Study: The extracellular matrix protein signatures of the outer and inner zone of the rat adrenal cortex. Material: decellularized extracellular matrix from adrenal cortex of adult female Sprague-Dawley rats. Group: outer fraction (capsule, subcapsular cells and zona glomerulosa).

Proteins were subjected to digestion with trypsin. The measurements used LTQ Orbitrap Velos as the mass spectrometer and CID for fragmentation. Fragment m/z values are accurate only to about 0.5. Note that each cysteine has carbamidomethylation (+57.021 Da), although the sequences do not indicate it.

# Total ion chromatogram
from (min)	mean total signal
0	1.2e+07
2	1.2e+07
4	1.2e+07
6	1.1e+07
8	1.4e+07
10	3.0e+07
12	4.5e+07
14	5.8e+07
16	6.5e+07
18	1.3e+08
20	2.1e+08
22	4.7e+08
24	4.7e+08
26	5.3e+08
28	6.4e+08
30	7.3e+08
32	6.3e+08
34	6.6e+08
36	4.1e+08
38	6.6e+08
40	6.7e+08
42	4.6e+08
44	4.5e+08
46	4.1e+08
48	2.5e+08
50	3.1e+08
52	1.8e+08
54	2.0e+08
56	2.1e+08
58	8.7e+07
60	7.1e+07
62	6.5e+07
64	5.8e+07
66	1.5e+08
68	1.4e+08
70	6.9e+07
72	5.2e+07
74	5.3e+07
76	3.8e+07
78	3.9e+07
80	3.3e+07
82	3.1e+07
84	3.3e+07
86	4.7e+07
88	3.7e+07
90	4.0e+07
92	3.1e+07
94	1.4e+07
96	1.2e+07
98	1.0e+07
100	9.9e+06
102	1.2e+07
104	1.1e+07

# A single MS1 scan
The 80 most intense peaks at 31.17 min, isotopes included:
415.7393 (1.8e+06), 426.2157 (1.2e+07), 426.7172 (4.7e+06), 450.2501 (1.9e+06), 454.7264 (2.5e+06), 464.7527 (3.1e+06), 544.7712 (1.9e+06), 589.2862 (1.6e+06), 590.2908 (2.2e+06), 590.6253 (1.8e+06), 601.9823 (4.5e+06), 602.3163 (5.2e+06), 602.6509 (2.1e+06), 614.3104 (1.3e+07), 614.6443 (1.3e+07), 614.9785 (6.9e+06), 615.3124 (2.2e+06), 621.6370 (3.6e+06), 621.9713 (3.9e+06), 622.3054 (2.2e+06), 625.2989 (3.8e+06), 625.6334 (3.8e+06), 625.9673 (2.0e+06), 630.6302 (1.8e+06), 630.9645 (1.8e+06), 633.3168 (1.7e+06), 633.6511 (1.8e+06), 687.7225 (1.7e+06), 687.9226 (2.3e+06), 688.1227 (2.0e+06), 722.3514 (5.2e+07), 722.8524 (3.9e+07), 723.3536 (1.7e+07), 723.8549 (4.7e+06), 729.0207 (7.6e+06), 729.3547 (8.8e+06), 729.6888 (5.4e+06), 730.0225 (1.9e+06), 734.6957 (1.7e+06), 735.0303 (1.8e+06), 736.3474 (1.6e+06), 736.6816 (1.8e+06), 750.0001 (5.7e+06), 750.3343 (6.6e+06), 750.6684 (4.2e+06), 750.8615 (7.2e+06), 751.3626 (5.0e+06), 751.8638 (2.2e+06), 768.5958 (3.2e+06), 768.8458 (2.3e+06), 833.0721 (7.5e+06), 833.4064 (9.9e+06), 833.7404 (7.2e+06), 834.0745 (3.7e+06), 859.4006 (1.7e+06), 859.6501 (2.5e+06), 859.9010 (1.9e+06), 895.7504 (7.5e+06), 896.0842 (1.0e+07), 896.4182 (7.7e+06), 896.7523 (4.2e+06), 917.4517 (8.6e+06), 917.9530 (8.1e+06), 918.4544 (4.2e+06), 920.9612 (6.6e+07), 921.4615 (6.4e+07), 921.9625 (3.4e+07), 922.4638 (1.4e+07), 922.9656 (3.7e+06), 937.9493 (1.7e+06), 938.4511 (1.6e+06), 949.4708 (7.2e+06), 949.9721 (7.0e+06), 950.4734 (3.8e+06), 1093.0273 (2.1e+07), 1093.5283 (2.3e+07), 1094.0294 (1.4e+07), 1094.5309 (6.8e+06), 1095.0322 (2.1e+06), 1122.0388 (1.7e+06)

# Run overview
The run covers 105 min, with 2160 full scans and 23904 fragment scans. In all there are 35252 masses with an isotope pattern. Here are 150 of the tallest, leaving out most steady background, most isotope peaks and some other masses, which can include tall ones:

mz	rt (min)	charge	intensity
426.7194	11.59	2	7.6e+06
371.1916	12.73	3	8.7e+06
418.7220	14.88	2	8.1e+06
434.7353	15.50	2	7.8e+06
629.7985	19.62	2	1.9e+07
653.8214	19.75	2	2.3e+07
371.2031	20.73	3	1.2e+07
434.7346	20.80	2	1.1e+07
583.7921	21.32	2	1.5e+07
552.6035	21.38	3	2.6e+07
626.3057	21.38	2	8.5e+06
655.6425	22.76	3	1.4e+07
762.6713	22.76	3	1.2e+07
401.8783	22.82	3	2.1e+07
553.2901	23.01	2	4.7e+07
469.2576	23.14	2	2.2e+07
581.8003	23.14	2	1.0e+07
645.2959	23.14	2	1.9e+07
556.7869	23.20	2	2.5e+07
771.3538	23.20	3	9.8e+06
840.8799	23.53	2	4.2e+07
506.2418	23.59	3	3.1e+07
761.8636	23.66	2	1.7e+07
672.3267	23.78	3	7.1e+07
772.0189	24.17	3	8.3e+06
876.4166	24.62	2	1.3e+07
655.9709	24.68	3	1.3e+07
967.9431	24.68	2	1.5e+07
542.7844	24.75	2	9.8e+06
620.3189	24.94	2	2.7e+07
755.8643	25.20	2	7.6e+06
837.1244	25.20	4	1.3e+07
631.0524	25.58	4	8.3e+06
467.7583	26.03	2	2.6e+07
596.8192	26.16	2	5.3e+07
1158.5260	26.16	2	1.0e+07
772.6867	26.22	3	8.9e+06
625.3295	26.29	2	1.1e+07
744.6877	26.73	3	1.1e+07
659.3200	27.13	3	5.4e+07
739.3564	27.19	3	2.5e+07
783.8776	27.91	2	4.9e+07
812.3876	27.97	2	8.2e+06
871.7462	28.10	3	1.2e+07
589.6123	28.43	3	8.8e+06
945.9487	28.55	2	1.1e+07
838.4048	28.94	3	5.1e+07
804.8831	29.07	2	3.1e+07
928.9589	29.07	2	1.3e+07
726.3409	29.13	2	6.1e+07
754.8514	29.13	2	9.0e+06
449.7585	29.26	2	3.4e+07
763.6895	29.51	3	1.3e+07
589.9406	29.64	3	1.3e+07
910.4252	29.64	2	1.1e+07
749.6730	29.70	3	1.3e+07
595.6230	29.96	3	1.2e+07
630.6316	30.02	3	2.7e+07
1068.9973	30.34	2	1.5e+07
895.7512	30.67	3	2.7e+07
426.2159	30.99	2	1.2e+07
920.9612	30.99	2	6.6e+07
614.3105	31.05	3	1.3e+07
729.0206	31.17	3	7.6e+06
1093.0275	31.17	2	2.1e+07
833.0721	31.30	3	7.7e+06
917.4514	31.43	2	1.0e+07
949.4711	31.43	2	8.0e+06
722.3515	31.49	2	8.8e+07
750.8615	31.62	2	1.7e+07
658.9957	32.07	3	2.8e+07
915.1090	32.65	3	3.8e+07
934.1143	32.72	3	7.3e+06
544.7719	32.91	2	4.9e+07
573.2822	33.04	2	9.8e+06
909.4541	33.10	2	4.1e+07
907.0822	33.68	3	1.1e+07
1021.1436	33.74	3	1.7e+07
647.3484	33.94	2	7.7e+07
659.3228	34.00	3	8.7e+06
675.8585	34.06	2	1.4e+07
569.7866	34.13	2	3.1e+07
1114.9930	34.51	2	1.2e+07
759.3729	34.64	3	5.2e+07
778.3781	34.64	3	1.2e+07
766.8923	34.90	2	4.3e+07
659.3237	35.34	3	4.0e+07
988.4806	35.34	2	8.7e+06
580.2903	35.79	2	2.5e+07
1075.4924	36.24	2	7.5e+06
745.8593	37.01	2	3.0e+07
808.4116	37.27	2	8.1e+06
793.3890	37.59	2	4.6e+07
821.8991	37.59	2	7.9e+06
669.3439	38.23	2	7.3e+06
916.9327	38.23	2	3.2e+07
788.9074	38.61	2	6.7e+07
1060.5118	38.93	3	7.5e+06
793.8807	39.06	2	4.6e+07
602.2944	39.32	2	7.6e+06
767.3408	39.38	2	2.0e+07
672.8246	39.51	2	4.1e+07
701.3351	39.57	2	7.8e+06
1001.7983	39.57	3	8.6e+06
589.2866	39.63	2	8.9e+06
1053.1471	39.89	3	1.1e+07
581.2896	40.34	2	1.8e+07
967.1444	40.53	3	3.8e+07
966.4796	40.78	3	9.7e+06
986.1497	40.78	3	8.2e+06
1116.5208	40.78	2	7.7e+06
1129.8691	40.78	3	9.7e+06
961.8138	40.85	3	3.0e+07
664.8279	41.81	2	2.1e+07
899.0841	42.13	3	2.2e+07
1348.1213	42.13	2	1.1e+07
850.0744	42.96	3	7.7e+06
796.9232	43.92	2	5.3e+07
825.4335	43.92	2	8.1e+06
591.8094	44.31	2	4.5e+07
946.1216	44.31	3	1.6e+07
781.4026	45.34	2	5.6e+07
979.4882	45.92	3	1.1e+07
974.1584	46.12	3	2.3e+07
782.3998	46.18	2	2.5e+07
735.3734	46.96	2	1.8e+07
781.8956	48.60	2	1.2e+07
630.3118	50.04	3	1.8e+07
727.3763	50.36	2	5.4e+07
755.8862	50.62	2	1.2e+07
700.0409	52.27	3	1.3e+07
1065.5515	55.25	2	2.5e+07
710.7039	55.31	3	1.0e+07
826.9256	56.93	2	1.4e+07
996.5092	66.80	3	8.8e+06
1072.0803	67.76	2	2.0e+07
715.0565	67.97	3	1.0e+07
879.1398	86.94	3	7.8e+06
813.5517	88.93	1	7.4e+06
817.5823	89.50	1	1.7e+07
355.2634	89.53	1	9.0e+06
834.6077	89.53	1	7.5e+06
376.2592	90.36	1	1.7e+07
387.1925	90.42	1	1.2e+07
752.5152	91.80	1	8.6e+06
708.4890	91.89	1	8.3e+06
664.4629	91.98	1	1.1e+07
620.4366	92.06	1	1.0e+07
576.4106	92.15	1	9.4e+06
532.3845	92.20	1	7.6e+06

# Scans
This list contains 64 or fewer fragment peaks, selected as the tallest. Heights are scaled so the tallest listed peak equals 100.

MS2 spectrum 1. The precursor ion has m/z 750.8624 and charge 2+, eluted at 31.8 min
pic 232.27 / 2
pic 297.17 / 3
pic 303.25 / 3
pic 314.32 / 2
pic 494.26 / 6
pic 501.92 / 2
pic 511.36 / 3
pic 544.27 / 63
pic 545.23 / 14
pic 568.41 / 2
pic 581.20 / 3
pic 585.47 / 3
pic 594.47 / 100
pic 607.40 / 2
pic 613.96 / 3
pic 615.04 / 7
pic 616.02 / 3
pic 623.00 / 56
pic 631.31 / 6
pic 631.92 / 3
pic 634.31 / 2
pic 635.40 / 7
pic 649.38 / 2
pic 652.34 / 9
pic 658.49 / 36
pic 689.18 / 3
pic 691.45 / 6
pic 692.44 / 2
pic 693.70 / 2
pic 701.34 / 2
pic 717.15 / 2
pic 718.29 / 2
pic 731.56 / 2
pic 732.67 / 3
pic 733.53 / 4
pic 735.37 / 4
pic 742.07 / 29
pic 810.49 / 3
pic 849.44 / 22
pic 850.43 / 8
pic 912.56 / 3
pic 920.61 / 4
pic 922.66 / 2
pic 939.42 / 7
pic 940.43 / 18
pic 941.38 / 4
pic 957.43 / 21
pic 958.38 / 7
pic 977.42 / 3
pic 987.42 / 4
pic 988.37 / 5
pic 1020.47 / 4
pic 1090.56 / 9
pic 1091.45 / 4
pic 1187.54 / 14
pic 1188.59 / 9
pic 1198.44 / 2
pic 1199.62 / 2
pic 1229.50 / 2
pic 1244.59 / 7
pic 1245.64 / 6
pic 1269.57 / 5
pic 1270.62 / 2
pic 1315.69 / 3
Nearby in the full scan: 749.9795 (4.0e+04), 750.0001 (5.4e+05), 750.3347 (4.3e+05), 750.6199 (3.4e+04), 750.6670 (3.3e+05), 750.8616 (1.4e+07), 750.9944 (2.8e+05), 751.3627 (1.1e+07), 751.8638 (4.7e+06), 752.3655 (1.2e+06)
Likeliest peptide: GAQGPP(ox)GATGFP(ox)GAAGR
Chance of being right: 75%
Ions assigned:
  232.27 y(2)
  297.17 b(4)-NH3
  303.25 y(3)
  544.27 y(6)
  545.23 y(6) iso1
  581.20 b(7)
  594.47 y(13)++
  623.00 y(14)++
  634.31 b(8)-H2O
  652.34 b(8)
  691.45 y(7)
  692.44 y(7) iso1
  735.37 b(9)-H2O
  742.07 parent-H2O++
  810.49 b(10)
  849.44 y(9)
  850.43 y(9) iso1
  939.42 b(11)-H2O
  940.43 b(11)-NH3
  941.38 b(11)-NH3 iso1
  957.43 b(11)
  958.38 b(11) iso1
  977.42 y(11)
  1090.56 y(12)
  1091.45 y(12) iso1
  1187.54 y(13)
  1188.59 y(13) iso1
  1198.44 b(14)
  1199.62 b(14) iso1
  1244.59 y(14)
  1245.64 y(14) iso1
  1269.57 b(15)
  1270.62 b(15) iso1

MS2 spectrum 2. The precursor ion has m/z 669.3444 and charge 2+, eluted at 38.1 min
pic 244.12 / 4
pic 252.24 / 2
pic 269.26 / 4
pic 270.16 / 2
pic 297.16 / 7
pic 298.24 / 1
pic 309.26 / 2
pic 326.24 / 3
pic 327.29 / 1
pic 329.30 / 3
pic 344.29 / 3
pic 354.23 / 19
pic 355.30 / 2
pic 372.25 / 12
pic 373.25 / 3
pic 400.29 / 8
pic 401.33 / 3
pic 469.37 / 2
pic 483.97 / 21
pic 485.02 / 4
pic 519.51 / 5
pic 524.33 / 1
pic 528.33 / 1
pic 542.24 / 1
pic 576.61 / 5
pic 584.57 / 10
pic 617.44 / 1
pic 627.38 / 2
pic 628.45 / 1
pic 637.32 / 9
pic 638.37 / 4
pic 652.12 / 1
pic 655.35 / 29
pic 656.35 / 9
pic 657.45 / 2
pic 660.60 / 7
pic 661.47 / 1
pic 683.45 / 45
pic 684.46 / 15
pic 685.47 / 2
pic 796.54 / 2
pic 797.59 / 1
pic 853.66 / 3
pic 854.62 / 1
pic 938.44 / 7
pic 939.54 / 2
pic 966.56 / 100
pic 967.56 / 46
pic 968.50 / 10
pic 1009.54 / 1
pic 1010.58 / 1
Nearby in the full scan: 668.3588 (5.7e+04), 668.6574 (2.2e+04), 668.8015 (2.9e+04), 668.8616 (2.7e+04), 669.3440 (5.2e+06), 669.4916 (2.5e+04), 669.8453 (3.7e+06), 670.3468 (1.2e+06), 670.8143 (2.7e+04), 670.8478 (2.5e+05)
Likeliest peptide: GEGGAP(ox)GLP(ox)GIAGPR
Chance of being right: 75%
Ions assigned:
  244.12 b(3)
  329.30 y(3)
  344.29 a(5)
  354.23 b(5)-H2O
  355.30 b(5)-H2O iso1
  372.25 b(5)
  373.25 b(5) iso1
  400.29 y(4)
  401.33 y(4) iso1
  483.97 y(10)++
  519.51 y(11)++
  542.24 b(7)
  637.32 b(8)-H2O
  655.35 b(8)
  656.35 b(8) iso1
  660.60 parent-H2O++
  683.45 y(7)
  684.46 y(7) iso1
  796.54 y(8)
  797.59 y(8) iso1
  853.66 y(9)
  854.62 y(9) iso1
  938.44 b(11)
  939.54 b(11) iso1
  966.56 y(10)
  967.56 y(10) iso1
  1009.54 b(12)

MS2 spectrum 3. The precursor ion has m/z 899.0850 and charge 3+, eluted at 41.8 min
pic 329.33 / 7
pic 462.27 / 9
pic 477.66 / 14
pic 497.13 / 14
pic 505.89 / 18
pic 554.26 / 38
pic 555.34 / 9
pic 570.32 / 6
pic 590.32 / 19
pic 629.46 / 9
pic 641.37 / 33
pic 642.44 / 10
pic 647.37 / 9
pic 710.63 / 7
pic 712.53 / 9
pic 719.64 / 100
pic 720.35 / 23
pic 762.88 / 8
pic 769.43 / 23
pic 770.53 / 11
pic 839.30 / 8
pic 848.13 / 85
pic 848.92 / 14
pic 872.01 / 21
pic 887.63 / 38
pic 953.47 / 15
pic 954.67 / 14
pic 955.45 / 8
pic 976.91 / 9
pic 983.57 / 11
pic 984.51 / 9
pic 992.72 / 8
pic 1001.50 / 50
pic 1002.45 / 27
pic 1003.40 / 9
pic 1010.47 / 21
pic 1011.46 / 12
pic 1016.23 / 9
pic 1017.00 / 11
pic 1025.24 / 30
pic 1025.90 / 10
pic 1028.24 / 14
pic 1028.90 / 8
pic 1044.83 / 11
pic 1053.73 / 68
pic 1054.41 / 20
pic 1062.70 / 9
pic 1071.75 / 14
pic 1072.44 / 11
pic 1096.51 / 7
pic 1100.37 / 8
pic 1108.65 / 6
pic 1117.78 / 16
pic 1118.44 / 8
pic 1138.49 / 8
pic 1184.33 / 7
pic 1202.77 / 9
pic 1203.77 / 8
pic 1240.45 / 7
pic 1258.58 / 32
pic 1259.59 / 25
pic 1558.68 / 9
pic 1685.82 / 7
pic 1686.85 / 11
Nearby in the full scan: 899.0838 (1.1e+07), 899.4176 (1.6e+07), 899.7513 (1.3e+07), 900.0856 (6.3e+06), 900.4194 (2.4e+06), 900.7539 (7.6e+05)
Likeliest peptide: GFSGLQGPP(ox)GSP(ox)GSP(ox)GEQGPSGASGPAGPR
Chance of being right: 65%
Ions assigned:
  329.33 y(3)
  462.27 b(5)
  505.89 y(12)++
  554.26 y(6)
  555.34 y(6) iso1
  590.32 b(6)
  641.37 y(7)
  642.44 y(7) iso1
  647.37 b(7)
  712.53 y(8)
  719.64 y(16)++
  762.88 y(17)++
  769.43 y(9)
  770.53 y(9) iso1
  848.13 y(19)++
  872.01 b(19)++
  953.47 y(11)
  976.91 y(22)++
  983.57 b(22)-H2O++ or b(11)-H2O
  992.72 b(22)++
  1001.50 b(11)
  1002.45 b(11) iso1
  1010.47 y(12)
  1011.46 y(12) iso1
  1025.24 y(23)++
  1028.24 b(23)++
  1053.73 y(24)++
  1062.70 b(24)-H2O++
  1071.75 b(24)++
  1096.51 b(12)-H2O
  1100.37 b(25)++
  1108.65 y(25)-H2O++
  1117.78 y(25)++
  1138.49 y(13)
  1184.33 b(27)++
  1202.77 y(27)++
  1240.45 b(14)-H2O
  1258.58 b(14)
  1259.59 b(14) iso1
  1685.82 b(18)

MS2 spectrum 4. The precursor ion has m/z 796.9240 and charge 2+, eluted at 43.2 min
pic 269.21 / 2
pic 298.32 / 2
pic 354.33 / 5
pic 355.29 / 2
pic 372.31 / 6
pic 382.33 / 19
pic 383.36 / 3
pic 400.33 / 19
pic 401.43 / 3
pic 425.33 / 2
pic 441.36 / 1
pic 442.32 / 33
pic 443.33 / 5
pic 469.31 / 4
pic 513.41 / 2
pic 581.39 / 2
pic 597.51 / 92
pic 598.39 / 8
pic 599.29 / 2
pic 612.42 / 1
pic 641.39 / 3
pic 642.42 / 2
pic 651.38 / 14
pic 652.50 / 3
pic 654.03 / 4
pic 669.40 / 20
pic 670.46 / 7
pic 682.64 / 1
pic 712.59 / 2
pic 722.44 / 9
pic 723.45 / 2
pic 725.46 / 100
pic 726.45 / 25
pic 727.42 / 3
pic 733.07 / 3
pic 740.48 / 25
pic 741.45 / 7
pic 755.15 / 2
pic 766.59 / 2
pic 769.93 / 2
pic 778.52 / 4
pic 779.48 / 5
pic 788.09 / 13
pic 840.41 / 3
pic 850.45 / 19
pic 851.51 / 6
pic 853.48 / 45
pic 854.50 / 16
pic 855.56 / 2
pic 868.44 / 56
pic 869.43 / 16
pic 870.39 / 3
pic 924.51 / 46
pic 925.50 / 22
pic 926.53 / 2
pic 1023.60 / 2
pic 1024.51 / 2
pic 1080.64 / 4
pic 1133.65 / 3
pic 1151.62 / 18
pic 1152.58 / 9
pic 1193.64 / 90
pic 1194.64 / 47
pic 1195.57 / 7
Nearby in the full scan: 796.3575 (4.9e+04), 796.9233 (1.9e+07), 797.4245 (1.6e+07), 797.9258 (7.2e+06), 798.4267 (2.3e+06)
Likeliest peptide: GATGLP(ox)GVAGAP(ox)GLP(ox)GPR
Chance of being right: 70%
Ions assigned:
  372.31 a(5)
  382.33 b(5)-H2O
  383.36 b(5)-H2O iso1
  400.33 b(5)
  401.43 b(5) iso1
  442.32 y(4)
  443.33 y(4) iso1
  597.51 y(13)++
  612.42 y(6)
  641.39 a(8)
  651.38 b(8)-H2O
  652.50 b(8)-H2O iso1
  654.03 y(14)++
  669.40 b(8)
  670.46 b(8) iso1
  722.44 b(9)-H2O
  725.46 y(7)
  726.45 y(7) iso1
  733.07 y(16)++
  740.48 b(9)
  741.45 b(9) iso1
  778.52 y(8)-H2O
  788.09 parent-H2O++
  840.41 a(11)
  850.45 b(11)-H2O
  853.48 y(9)
  854.50 y(9) iso1
  868.44 b(11)
  869.43 b(11) iso1
  924.51 y(10)
  925.50 y(10) iso1
  1023.60 y(11)
  1024.51 y(11) iso1
  1080.64 y(12)
  1133.65 b(14)-H2O
  1151.62 b(14)
  1152.58 b(14) iso1
  1193.64 y(13)
  1194.64 y(13) iso1

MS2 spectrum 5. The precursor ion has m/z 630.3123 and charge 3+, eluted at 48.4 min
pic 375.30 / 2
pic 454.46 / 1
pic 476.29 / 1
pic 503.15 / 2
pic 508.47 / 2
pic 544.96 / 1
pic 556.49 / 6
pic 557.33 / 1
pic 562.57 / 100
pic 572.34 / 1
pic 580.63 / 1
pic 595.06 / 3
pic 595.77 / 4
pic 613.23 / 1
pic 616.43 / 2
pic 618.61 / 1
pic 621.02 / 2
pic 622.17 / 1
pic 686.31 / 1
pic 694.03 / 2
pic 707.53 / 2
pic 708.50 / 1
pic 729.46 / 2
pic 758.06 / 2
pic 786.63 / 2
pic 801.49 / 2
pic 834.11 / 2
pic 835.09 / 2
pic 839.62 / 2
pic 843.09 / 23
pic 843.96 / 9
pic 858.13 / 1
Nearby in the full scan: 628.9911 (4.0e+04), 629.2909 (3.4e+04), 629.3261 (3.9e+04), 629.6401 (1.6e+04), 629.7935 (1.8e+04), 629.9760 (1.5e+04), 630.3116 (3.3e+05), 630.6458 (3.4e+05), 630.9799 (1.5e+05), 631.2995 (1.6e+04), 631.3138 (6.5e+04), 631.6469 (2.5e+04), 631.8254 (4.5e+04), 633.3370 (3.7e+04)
Likeliest peptide: GNRGDSVDQCALIQSIR
Chance of being right: 90%
Ions assigned:
  616.43 y(5)
  758.06 b(14)++

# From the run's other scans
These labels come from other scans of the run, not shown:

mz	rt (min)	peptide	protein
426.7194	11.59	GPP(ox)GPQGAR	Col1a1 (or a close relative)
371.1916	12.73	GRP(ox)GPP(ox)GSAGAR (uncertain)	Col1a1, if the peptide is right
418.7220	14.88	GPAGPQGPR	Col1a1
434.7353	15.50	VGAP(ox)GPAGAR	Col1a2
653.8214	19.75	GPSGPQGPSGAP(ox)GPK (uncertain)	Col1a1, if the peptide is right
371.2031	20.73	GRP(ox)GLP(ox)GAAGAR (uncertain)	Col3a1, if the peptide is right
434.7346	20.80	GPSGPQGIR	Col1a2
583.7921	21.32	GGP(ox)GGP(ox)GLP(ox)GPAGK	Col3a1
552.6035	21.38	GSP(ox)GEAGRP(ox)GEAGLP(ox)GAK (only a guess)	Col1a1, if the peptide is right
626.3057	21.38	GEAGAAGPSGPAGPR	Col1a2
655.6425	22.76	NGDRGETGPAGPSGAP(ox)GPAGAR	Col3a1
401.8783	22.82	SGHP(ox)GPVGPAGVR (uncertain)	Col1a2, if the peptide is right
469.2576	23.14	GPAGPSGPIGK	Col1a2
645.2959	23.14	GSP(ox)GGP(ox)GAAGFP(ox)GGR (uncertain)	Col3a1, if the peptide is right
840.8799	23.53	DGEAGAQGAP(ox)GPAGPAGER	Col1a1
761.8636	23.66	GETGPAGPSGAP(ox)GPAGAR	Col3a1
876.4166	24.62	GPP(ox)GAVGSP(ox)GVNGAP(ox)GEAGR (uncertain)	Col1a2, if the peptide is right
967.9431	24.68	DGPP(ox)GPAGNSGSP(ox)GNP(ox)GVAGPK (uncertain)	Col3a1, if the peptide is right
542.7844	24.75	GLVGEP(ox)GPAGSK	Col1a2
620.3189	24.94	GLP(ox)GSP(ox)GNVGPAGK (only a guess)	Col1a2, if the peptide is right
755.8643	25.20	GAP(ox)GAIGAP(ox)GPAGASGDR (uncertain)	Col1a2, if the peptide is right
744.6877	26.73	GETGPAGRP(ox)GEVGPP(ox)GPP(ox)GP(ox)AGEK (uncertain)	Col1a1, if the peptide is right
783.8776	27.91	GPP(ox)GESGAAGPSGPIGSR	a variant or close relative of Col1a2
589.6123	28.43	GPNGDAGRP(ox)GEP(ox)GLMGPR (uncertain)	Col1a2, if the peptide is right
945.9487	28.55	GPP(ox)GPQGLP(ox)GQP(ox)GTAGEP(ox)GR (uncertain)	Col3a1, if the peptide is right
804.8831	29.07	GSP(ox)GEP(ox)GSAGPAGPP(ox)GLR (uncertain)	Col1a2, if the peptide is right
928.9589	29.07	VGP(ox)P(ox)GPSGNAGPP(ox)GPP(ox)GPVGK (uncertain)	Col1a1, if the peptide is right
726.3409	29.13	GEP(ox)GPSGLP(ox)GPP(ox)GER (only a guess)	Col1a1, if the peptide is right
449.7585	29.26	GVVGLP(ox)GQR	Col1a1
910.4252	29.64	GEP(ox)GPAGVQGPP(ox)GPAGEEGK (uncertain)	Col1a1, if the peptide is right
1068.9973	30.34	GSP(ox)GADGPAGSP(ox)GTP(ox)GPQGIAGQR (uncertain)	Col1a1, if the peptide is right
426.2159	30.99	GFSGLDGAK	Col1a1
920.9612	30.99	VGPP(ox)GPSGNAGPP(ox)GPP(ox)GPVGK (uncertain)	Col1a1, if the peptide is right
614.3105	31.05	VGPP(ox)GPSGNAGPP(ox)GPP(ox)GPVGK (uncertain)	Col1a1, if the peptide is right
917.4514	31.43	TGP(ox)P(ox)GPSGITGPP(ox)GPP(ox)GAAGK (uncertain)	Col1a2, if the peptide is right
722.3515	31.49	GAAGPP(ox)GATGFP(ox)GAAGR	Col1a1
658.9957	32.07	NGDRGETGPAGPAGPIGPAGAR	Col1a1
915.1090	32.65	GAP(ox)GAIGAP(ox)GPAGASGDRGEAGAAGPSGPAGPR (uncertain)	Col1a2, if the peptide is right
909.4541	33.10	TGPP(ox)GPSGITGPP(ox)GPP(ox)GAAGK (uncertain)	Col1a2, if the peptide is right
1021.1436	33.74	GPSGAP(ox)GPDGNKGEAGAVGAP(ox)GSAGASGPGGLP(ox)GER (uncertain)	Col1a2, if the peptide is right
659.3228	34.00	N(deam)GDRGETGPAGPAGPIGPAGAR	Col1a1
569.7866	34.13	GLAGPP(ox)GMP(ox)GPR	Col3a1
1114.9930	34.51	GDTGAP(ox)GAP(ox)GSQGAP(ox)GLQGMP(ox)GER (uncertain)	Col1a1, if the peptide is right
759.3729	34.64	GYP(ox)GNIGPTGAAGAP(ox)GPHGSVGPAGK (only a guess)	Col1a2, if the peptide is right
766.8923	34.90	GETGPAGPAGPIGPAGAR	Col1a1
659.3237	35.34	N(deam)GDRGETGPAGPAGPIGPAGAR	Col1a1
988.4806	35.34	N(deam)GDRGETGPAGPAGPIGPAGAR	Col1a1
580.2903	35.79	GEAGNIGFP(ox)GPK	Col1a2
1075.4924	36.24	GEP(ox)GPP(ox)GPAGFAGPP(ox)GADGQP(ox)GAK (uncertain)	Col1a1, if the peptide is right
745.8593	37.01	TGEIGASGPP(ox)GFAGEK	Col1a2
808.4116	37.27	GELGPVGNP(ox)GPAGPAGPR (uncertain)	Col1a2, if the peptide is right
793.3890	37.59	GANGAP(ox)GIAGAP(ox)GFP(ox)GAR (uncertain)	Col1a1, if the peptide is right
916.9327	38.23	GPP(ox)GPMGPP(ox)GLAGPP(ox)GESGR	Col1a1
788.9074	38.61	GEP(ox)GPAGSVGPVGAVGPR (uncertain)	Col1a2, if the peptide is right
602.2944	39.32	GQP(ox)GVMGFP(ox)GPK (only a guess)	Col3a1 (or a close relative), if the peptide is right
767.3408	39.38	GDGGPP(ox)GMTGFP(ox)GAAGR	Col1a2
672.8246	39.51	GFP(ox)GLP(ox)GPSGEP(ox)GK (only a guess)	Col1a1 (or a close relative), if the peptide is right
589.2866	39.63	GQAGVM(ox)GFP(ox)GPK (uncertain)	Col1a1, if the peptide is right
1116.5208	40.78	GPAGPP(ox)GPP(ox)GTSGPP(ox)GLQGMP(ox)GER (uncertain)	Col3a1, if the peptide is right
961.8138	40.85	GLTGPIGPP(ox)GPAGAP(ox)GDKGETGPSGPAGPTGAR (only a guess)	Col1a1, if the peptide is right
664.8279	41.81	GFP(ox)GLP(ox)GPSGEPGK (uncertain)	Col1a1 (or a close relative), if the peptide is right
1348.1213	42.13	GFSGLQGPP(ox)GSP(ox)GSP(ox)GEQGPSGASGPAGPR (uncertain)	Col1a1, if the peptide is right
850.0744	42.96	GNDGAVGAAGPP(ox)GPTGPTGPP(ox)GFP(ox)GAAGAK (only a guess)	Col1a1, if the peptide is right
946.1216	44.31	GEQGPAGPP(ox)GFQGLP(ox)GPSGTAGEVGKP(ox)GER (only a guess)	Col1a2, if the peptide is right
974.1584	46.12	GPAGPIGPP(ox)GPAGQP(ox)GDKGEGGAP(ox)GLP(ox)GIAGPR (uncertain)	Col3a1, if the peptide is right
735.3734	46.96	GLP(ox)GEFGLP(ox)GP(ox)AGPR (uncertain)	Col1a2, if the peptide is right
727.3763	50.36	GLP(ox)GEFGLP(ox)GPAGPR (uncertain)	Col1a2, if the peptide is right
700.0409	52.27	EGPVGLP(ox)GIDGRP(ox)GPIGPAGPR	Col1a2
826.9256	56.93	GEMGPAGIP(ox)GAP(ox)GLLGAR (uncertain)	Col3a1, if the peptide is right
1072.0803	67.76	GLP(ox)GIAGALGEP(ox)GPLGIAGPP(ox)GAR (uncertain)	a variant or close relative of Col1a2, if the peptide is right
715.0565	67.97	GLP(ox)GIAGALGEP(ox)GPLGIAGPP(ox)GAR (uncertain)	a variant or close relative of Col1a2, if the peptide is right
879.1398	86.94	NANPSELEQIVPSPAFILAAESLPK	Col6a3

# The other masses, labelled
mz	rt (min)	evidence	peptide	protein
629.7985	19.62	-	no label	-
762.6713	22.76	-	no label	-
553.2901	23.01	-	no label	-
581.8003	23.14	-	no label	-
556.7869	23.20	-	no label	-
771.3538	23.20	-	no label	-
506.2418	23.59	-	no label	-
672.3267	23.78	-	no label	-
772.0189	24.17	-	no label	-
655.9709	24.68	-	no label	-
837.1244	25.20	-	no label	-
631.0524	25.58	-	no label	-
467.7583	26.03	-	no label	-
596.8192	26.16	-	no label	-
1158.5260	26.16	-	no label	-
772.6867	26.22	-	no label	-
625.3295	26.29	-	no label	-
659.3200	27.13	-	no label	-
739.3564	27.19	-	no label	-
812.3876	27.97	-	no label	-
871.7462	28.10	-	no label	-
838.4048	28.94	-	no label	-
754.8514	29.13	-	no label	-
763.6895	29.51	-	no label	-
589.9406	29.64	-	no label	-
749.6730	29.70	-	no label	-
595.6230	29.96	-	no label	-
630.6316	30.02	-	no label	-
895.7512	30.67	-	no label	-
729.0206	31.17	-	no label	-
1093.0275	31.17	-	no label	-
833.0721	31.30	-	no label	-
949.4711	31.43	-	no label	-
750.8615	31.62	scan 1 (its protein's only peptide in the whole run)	GAQGPP(ox)GATGFP(ox)GAAGR (uncertain)	Col2a1, if the peptide is right (rests on one peptide)
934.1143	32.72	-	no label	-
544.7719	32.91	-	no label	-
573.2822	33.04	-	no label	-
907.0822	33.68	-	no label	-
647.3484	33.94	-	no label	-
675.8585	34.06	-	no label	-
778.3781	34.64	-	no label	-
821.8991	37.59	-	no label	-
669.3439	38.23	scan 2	GEGGAP(ox)GLP(ox)GIAGPR (uncertain)	Col3a1, if the peptide is right
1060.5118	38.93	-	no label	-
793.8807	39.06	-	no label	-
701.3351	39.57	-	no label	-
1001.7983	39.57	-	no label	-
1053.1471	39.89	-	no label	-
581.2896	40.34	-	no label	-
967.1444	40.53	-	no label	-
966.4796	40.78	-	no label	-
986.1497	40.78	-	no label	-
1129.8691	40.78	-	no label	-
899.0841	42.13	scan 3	GFSGLQGPP(ox)GSP(ox)GSP(ox)GEQGPSGASGPAGPR (uncertain)	Col1a1, if the peptide is right
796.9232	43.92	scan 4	GATGLP(ox)GVAGAP(ox)GLP(ox)GPR (uncertain)	Col1a2, if the peptide is right
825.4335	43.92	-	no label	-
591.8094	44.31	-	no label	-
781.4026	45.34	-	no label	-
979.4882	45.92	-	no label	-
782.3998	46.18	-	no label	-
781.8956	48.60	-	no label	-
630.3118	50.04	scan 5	GNRGDSVDQCALIQSIR	Col6a3
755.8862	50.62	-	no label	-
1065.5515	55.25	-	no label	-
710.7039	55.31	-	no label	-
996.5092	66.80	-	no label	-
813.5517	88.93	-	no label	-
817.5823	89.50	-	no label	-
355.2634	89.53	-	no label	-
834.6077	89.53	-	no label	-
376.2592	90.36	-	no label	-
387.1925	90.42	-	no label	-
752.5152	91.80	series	probably a PEG-type polymer or detergent, one of a series with steps of C2H4O	-
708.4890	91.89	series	probably a PEG-type polymer or detergent, one of a series with steps of C2H4O	-
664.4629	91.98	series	probably a PEG-type polymer or detergent, one of a series with steps of C2H4O	-
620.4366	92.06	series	probably a PEG-type polymer or detergent, one of a series with steps of C2H4O	-
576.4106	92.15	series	probably a PEG-type polymer or detergent, one of a series with steps of C2H4O	-
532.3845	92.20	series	probably a PEG-type polymer or detergent, one of a series with steps of C2H4O	-

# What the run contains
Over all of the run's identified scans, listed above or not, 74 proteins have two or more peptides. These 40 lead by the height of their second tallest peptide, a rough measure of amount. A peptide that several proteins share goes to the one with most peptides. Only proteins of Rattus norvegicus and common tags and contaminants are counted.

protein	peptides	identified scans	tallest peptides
Collagen alpha-2(I) chain (Col1a2, P02466)	60	574	7.7e+07 6.7e+07 5.4e+07
Collagen alpha-1(I) chain (Col1a1, P02454)	62	600	8.8e+07 6.6e+07 6.1e+07
Collagen alpha-1(III) chain (Col3a1, P13941)	42	344	3.1e+07 3.1e+07 2.5e+07
Collagen alpha-3(VI) chain (Col6a3, A0A8I6AHL9)	86	510	1.8e+07 7.8e+06 5.7e+06
Collagen alpha-1(VI) chain (Col6a1, D3ZUL3)	34	245	6.2e+06 5.1e+06 3.6e+06
Fibrillin-1 (Fbn1, A6HPX0)	72	343	5.9e+06 4.7e+06 4.5e+06
Collagen alpha-2(VI) chain (Col6a2, A6JKC0)	19	142	5.2e+06 4.5e+06 3.8e+06
Collagen alpha-1(V) chain (Col5a1, Q9JI03)	7	20	4.9e+06 4.5e+06 4.0e+06
10 kDa heat shock protein, mitochondrial (Hspe1, P26772)	4	19	4.5e+06 4.4e+06 8.0e+05
Trypsin (P00761, Sus scrofa), a common contaminant	4	27	1.1e+07 2.8e+06 1.2e+06
Collagen type IV alpha 2 chain (Col4a2, F1M6Q3)	19	51	2.8e+06 2.7e+06 2.3e+06
Elongation factor 1-alpha 1 (Eef1a1, P62630)	5	24	2.6e+06 2.1e+06 4.7e+05
Collagen type IV alpha 1 chain (Col4a1, F1MA59)	6	18	3.0e+06 2.0e+06 1.2e+06
Collagen type IV alpha 4 chain (Col4a4, A0A8I6A9Z5)	13	36	2.1e+06 1.9e+06 1.8e+06
Collagen type XII alpha 1 chain (Col12a1, A0A0G2KAJ7)	38	146	2.9e+06 1.7e+06 1.6e+06
Protein-glutamine gamma-glutamyltransferase 2 (Tgm2, Q9WVJ6)	13	72	1.7e+06 1.7e+06 1.6e+06
Collagen type V alpha 2 chain (Col5a2, A0ABK0LY08)	9	19	2.5e+06 1.7e+06 1.4e+06
Basement membrane-specific heparan sulfate proteoglycan core protein (Hspg2, A0A8I6ASH2)	51	181	1.7e+06 1.6e+06 1.5e+06
Histone H4 (H4c2, P62804)	4	20	1.7e+06 1.4e+06 2.7e+05
Fibrinogen alpha chain (Fga, P06399)	10	38	1.4e+06 1.2e+06 8.9e+05
Elastin (Eln, Q99372)	4	32	1.7e+06 1.2e+06 6.3e+05
Collagen type IV alpha 3 chain (Col4a3, A0ABK0LX72)	7	14	1.4e+06 1.0e+06 7.3e+05
Laminin subunit gamma-1 (Lamc1, F1MAA7)	25	96	1.1e+06 9.8e+05 8.7e+05
Fibronectin (Fn1, P04937)	22	104	1.2e+06 9.2e+05 9.2e+05
Collagen type IV alpha 5 chain (Col4a5, A0ABK0LJB9)	5	15	8.9e+05 8.8e+05 7.8e+05
Cholesterol side-chain cleavage enzyme, mitochondrial (Cyp11a1, P14137)	14	61	8.3e+05 8.0e+05 7.8e+05
Laminin subunit alpha-5 (Lama5, F1MAN8)	18	47	1.1e+06 8.0e+05 7.5e+05
Laminin subunit beta-2 (Lamb2, P15800)	22	85	7.9e+05 7.5e+05 7.2e+05
Fibrinogen beta chain (Fgb, P14480)	6	17	9.4e+05 6.9e+05 5.9e+05
Fibrinogen gamma chain (Fgg, P02680)	7	12	7.6e+05 5.7e+05 3.8e+05
Talin 1 (Tln1, G3V852)	7	18	6.3e+05 5.4e+05 2.1e+05
Heterogeneous nuclear ribonucleoprotein K (Hnrnpk, P61980)	7	38	5.3e+05 5.3e+05 5.0e+05
Nidogen 1 (Nid1, F1LM84)	11	36	8.6e+05 5.3e+05 3.6e+05
Heterogeneous nuclear ribonucleoproteins A2/B1 (Hnrnpa2b1, A7VJC2)	2	5	4.8e+05 4.2e+05
Poly(rC) binding protein 1 (Pcbp1, A0A8I6AH91)	3	9	5.5e+05 4.1e+05 4.0e+05
Heterogeneous nuclear ribonucleoprotein A3-like (LOC120096281, A0ABK0LMP4)	3	5	4.5e+05 4.1e+05 2.4e+05
Actin, cytoplasmic 2 (Actg1, P63259)	8	25	5.2e+05 3.9e+05 3.4e+05
Tubulin alpha-1B chain (Tuba1b, Q6P9V9) (or a close relative)	7	15	3.6e+05 3.5e+05 3.2e+05
Filamin A (Flna, A0A8I5ZV49)	14	35	1.7e+06 3.4e+05 3.1e+05
Actin, alpha skeletal muscle (Acta1, P68136) (or a close relative)	3	9	4.9e+05 3.3e+05 2.4e+04

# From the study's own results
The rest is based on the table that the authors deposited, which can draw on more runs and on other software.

Decellularized extracellular matrix of the outer versus inner zone of the rat adrenal cortex

Adrenal glands from adult male and female Sprague-Dawley rats were split into an outer fraction (capsule, subcapsular cells and zona glomerulosa, which makes aldosterone) and an inner fraction (mainly zona fasciculata, which makes glucocorticoids). Each fraction was decellularized with detergents to enrich the extracellular matrix and analysed by label-free proteomics. Both sexes are represented in each fraction.

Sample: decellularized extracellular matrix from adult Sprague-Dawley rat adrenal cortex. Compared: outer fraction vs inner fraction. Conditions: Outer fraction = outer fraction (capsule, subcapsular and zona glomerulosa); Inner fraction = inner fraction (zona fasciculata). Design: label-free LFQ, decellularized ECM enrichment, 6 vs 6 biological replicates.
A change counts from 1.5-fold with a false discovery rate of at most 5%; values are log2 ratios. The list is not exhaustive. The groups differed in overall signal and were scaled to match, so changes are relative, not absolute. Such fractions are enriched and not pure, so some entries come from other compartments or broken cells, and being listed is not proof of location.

Of 102 proteins compared, 24 were higher and 28 lower in “Outer fraction” than in “Inner fraction”.

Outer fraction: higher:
symbol	protein_name	log2_fold_change	consistent_replicates	q
Col12a1	Collagen alpha-1(XII) chain	+4.1	6/6	6e-08
Eln	Elastin	+3.9	6/6	4e-08
Lama2	Laminin subunit alpha 2	+2.9	6/6	2e-07
Col1a1	Collagen alpha-1(I) chain	+2.9	6/6	4e-06
Ahnak	AHNAK nucleoprotein	+2.4	6/6	3e-05
Lamb2	Laminin subunit beta-2	+2.4	6/6	2e-07
Fbln5	Fibulin-5	+2.3	6/6	2e-07
Lama5	Laminin subunit alpha 5	+2.1	6/6	3e-06
Col1a2	Collagen alpha-2(I) chain	+1.9	6/6	0.002
Copg1/Copg2	Coatomer subunit gamma-1	+1.9	5/5	0.0004
Actg2/Acta1/Actc1/…	Actin, gamma-enteric smooth muscle	+1.8	6/6	0.002
Col5a2	Collagen type V alpha 2 chain	+1.7	6/6	0.004
Col6a3	Collagen type VI alpha 3 chain	+1.5	6/6	0.002
Vim	Vimentin	+1.4	5/5	0.001
Tcp1	T-complex protein 1 subunit alpha	+1.2	4/4	0.03
Prdx2	Peroxiredoxin-2	+1.1	6/6	0.005
Hnrnpu	Heterogeneous nuclear ribonucleoprotein U	+1.0	5/5	0.03
Pura	Transcriptional activator protein Pur-alpha	+1.0	5/5	0.002
Hspe1	10 kDa heat shock protein, mitochondrial	+1.0	6/6	0.002
Nono	Non-POU domain-containing octamer-binding protein	+0.8	3/3	0.04
Plg	Plasminogen	+0.7	2/2	0.04
Sec31a	Protein transport protein Sec31A	+0.7	6/6	0.004
Prdx1	Peroxiredoxin-1	+0.7	6/6	0.04
Tns1	Tensin 1	+0.6	6/6	0.01

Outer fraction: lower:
symbol	description	log2_fold_change	consistent_replicates	q
Atp5f1a	ATP synthase F(1) complex subunit alpha, mitochondrial	-4.5	6/6	3e-06
Fdxr	NADPH:adrenodoxin oxidoreductase, mitochondrial	-4.1	5/5	0.002
Hsd3b1	3 beta-hydroxysteroid dehydrogenase/Delta 5-->4-isomerase type 1	-4.0	3/3	0.0004
Tinagl1	Tubulointerstitial nephritis antigen-like	-3.1	6/6	8e-06
Atp5f1b	ATP synthase F(1) complex catalytic subunit beta, mitochondrial	-3.0	3/3	0.03
Cyp21	Steroid 21-hydroxylase	-2.7	3/3	0.01
Cyp11b1	Cytochrome P450 11B1, mitochondrial	-2.3	6/6	5e-05
Slc25a5	ADP/ATP translocase 2	-2.2	5/5	0.0003
Hspa9	Stress-70 protein, mitochondrial	-1.9	4/4	0.02
Hnrnpa2b1	Heterogeneous nuclear ribonucleoproteins A2/B1	-1.8	5/5	0.02
Tufm	Elongation factor Tu, mitochondrial	-1.7	6/6	0.0003
Lonp1	Lon protease homolog, mitochondrial	-1.5	4/4	0.002
Fubp1	Far upstream element-binding protein 1	-1.5	5/5	0.01
Fgg	Fibrinogen gamma chain	-1.4	6/6	0.0004
Pabpc1	Polyadenylate-binding protein 1	-1.3	6/6	0.0006
LOC100911361	Heterogeneous nuclear ribonucleoprotein A3-like	-1.3	5/5	0.008
Fubp3	Far upstream element-binding protein 3	-1.2	4/4	0.03
Pdcd6ip	Programmed cell death 6-interacting protein	-1.2	6/6	0.008
Cyp11a1	Cholesterol side-chain cleavage enzyme, mitochondrial	-1.0	6/6	0.02
Sorbs2	Sorbin and SH3 domain-containing protein 2	-0.9	3/3	0.01
Fgb	Fibrinogen beta chain	-0.9	6/6	0.008
Aak1	Uncharacterized protein FLJ45252 homolog	-0.9	3/3	0.03
Khdrbs1	KH domain-containing, RNA-binding, signal transduction-associated protein 1	-0.8	5/5	0.04
Nsfl1c	NSFL1 cofactor p47	-0.8	6/6	0.002
Fn1	Fibronectin	-0.8	6/6	0.002
Acaa2	3-ketoacyl-CoA thiolase, mitochondrial	-0.7	6/6	0.03
Fga	Fibrinogen alpha chain	-0.7	6/6	0.004
Hnrnpk	Heterogeneous nuclear ribonucleoprotein K	-0.7	6/6	0.01

The outer fraction is richer in matrix proteins: collagens I and XII, elastin, fibulin-5 and the laminin β2 and α5 chains, fitting the connective-tissue capsule. Smooth-muscle actin and vimentin are also higher there, likely from capsular fibroblasts and vessels. The inner fraction retains more fibronectin, Tinagl1 and residual mitochondrial and steroidogenic enzymes, including the zona fasciculata enzyme Cyp11b1, showing that decellularization leaves cellular remnants that differ between zones.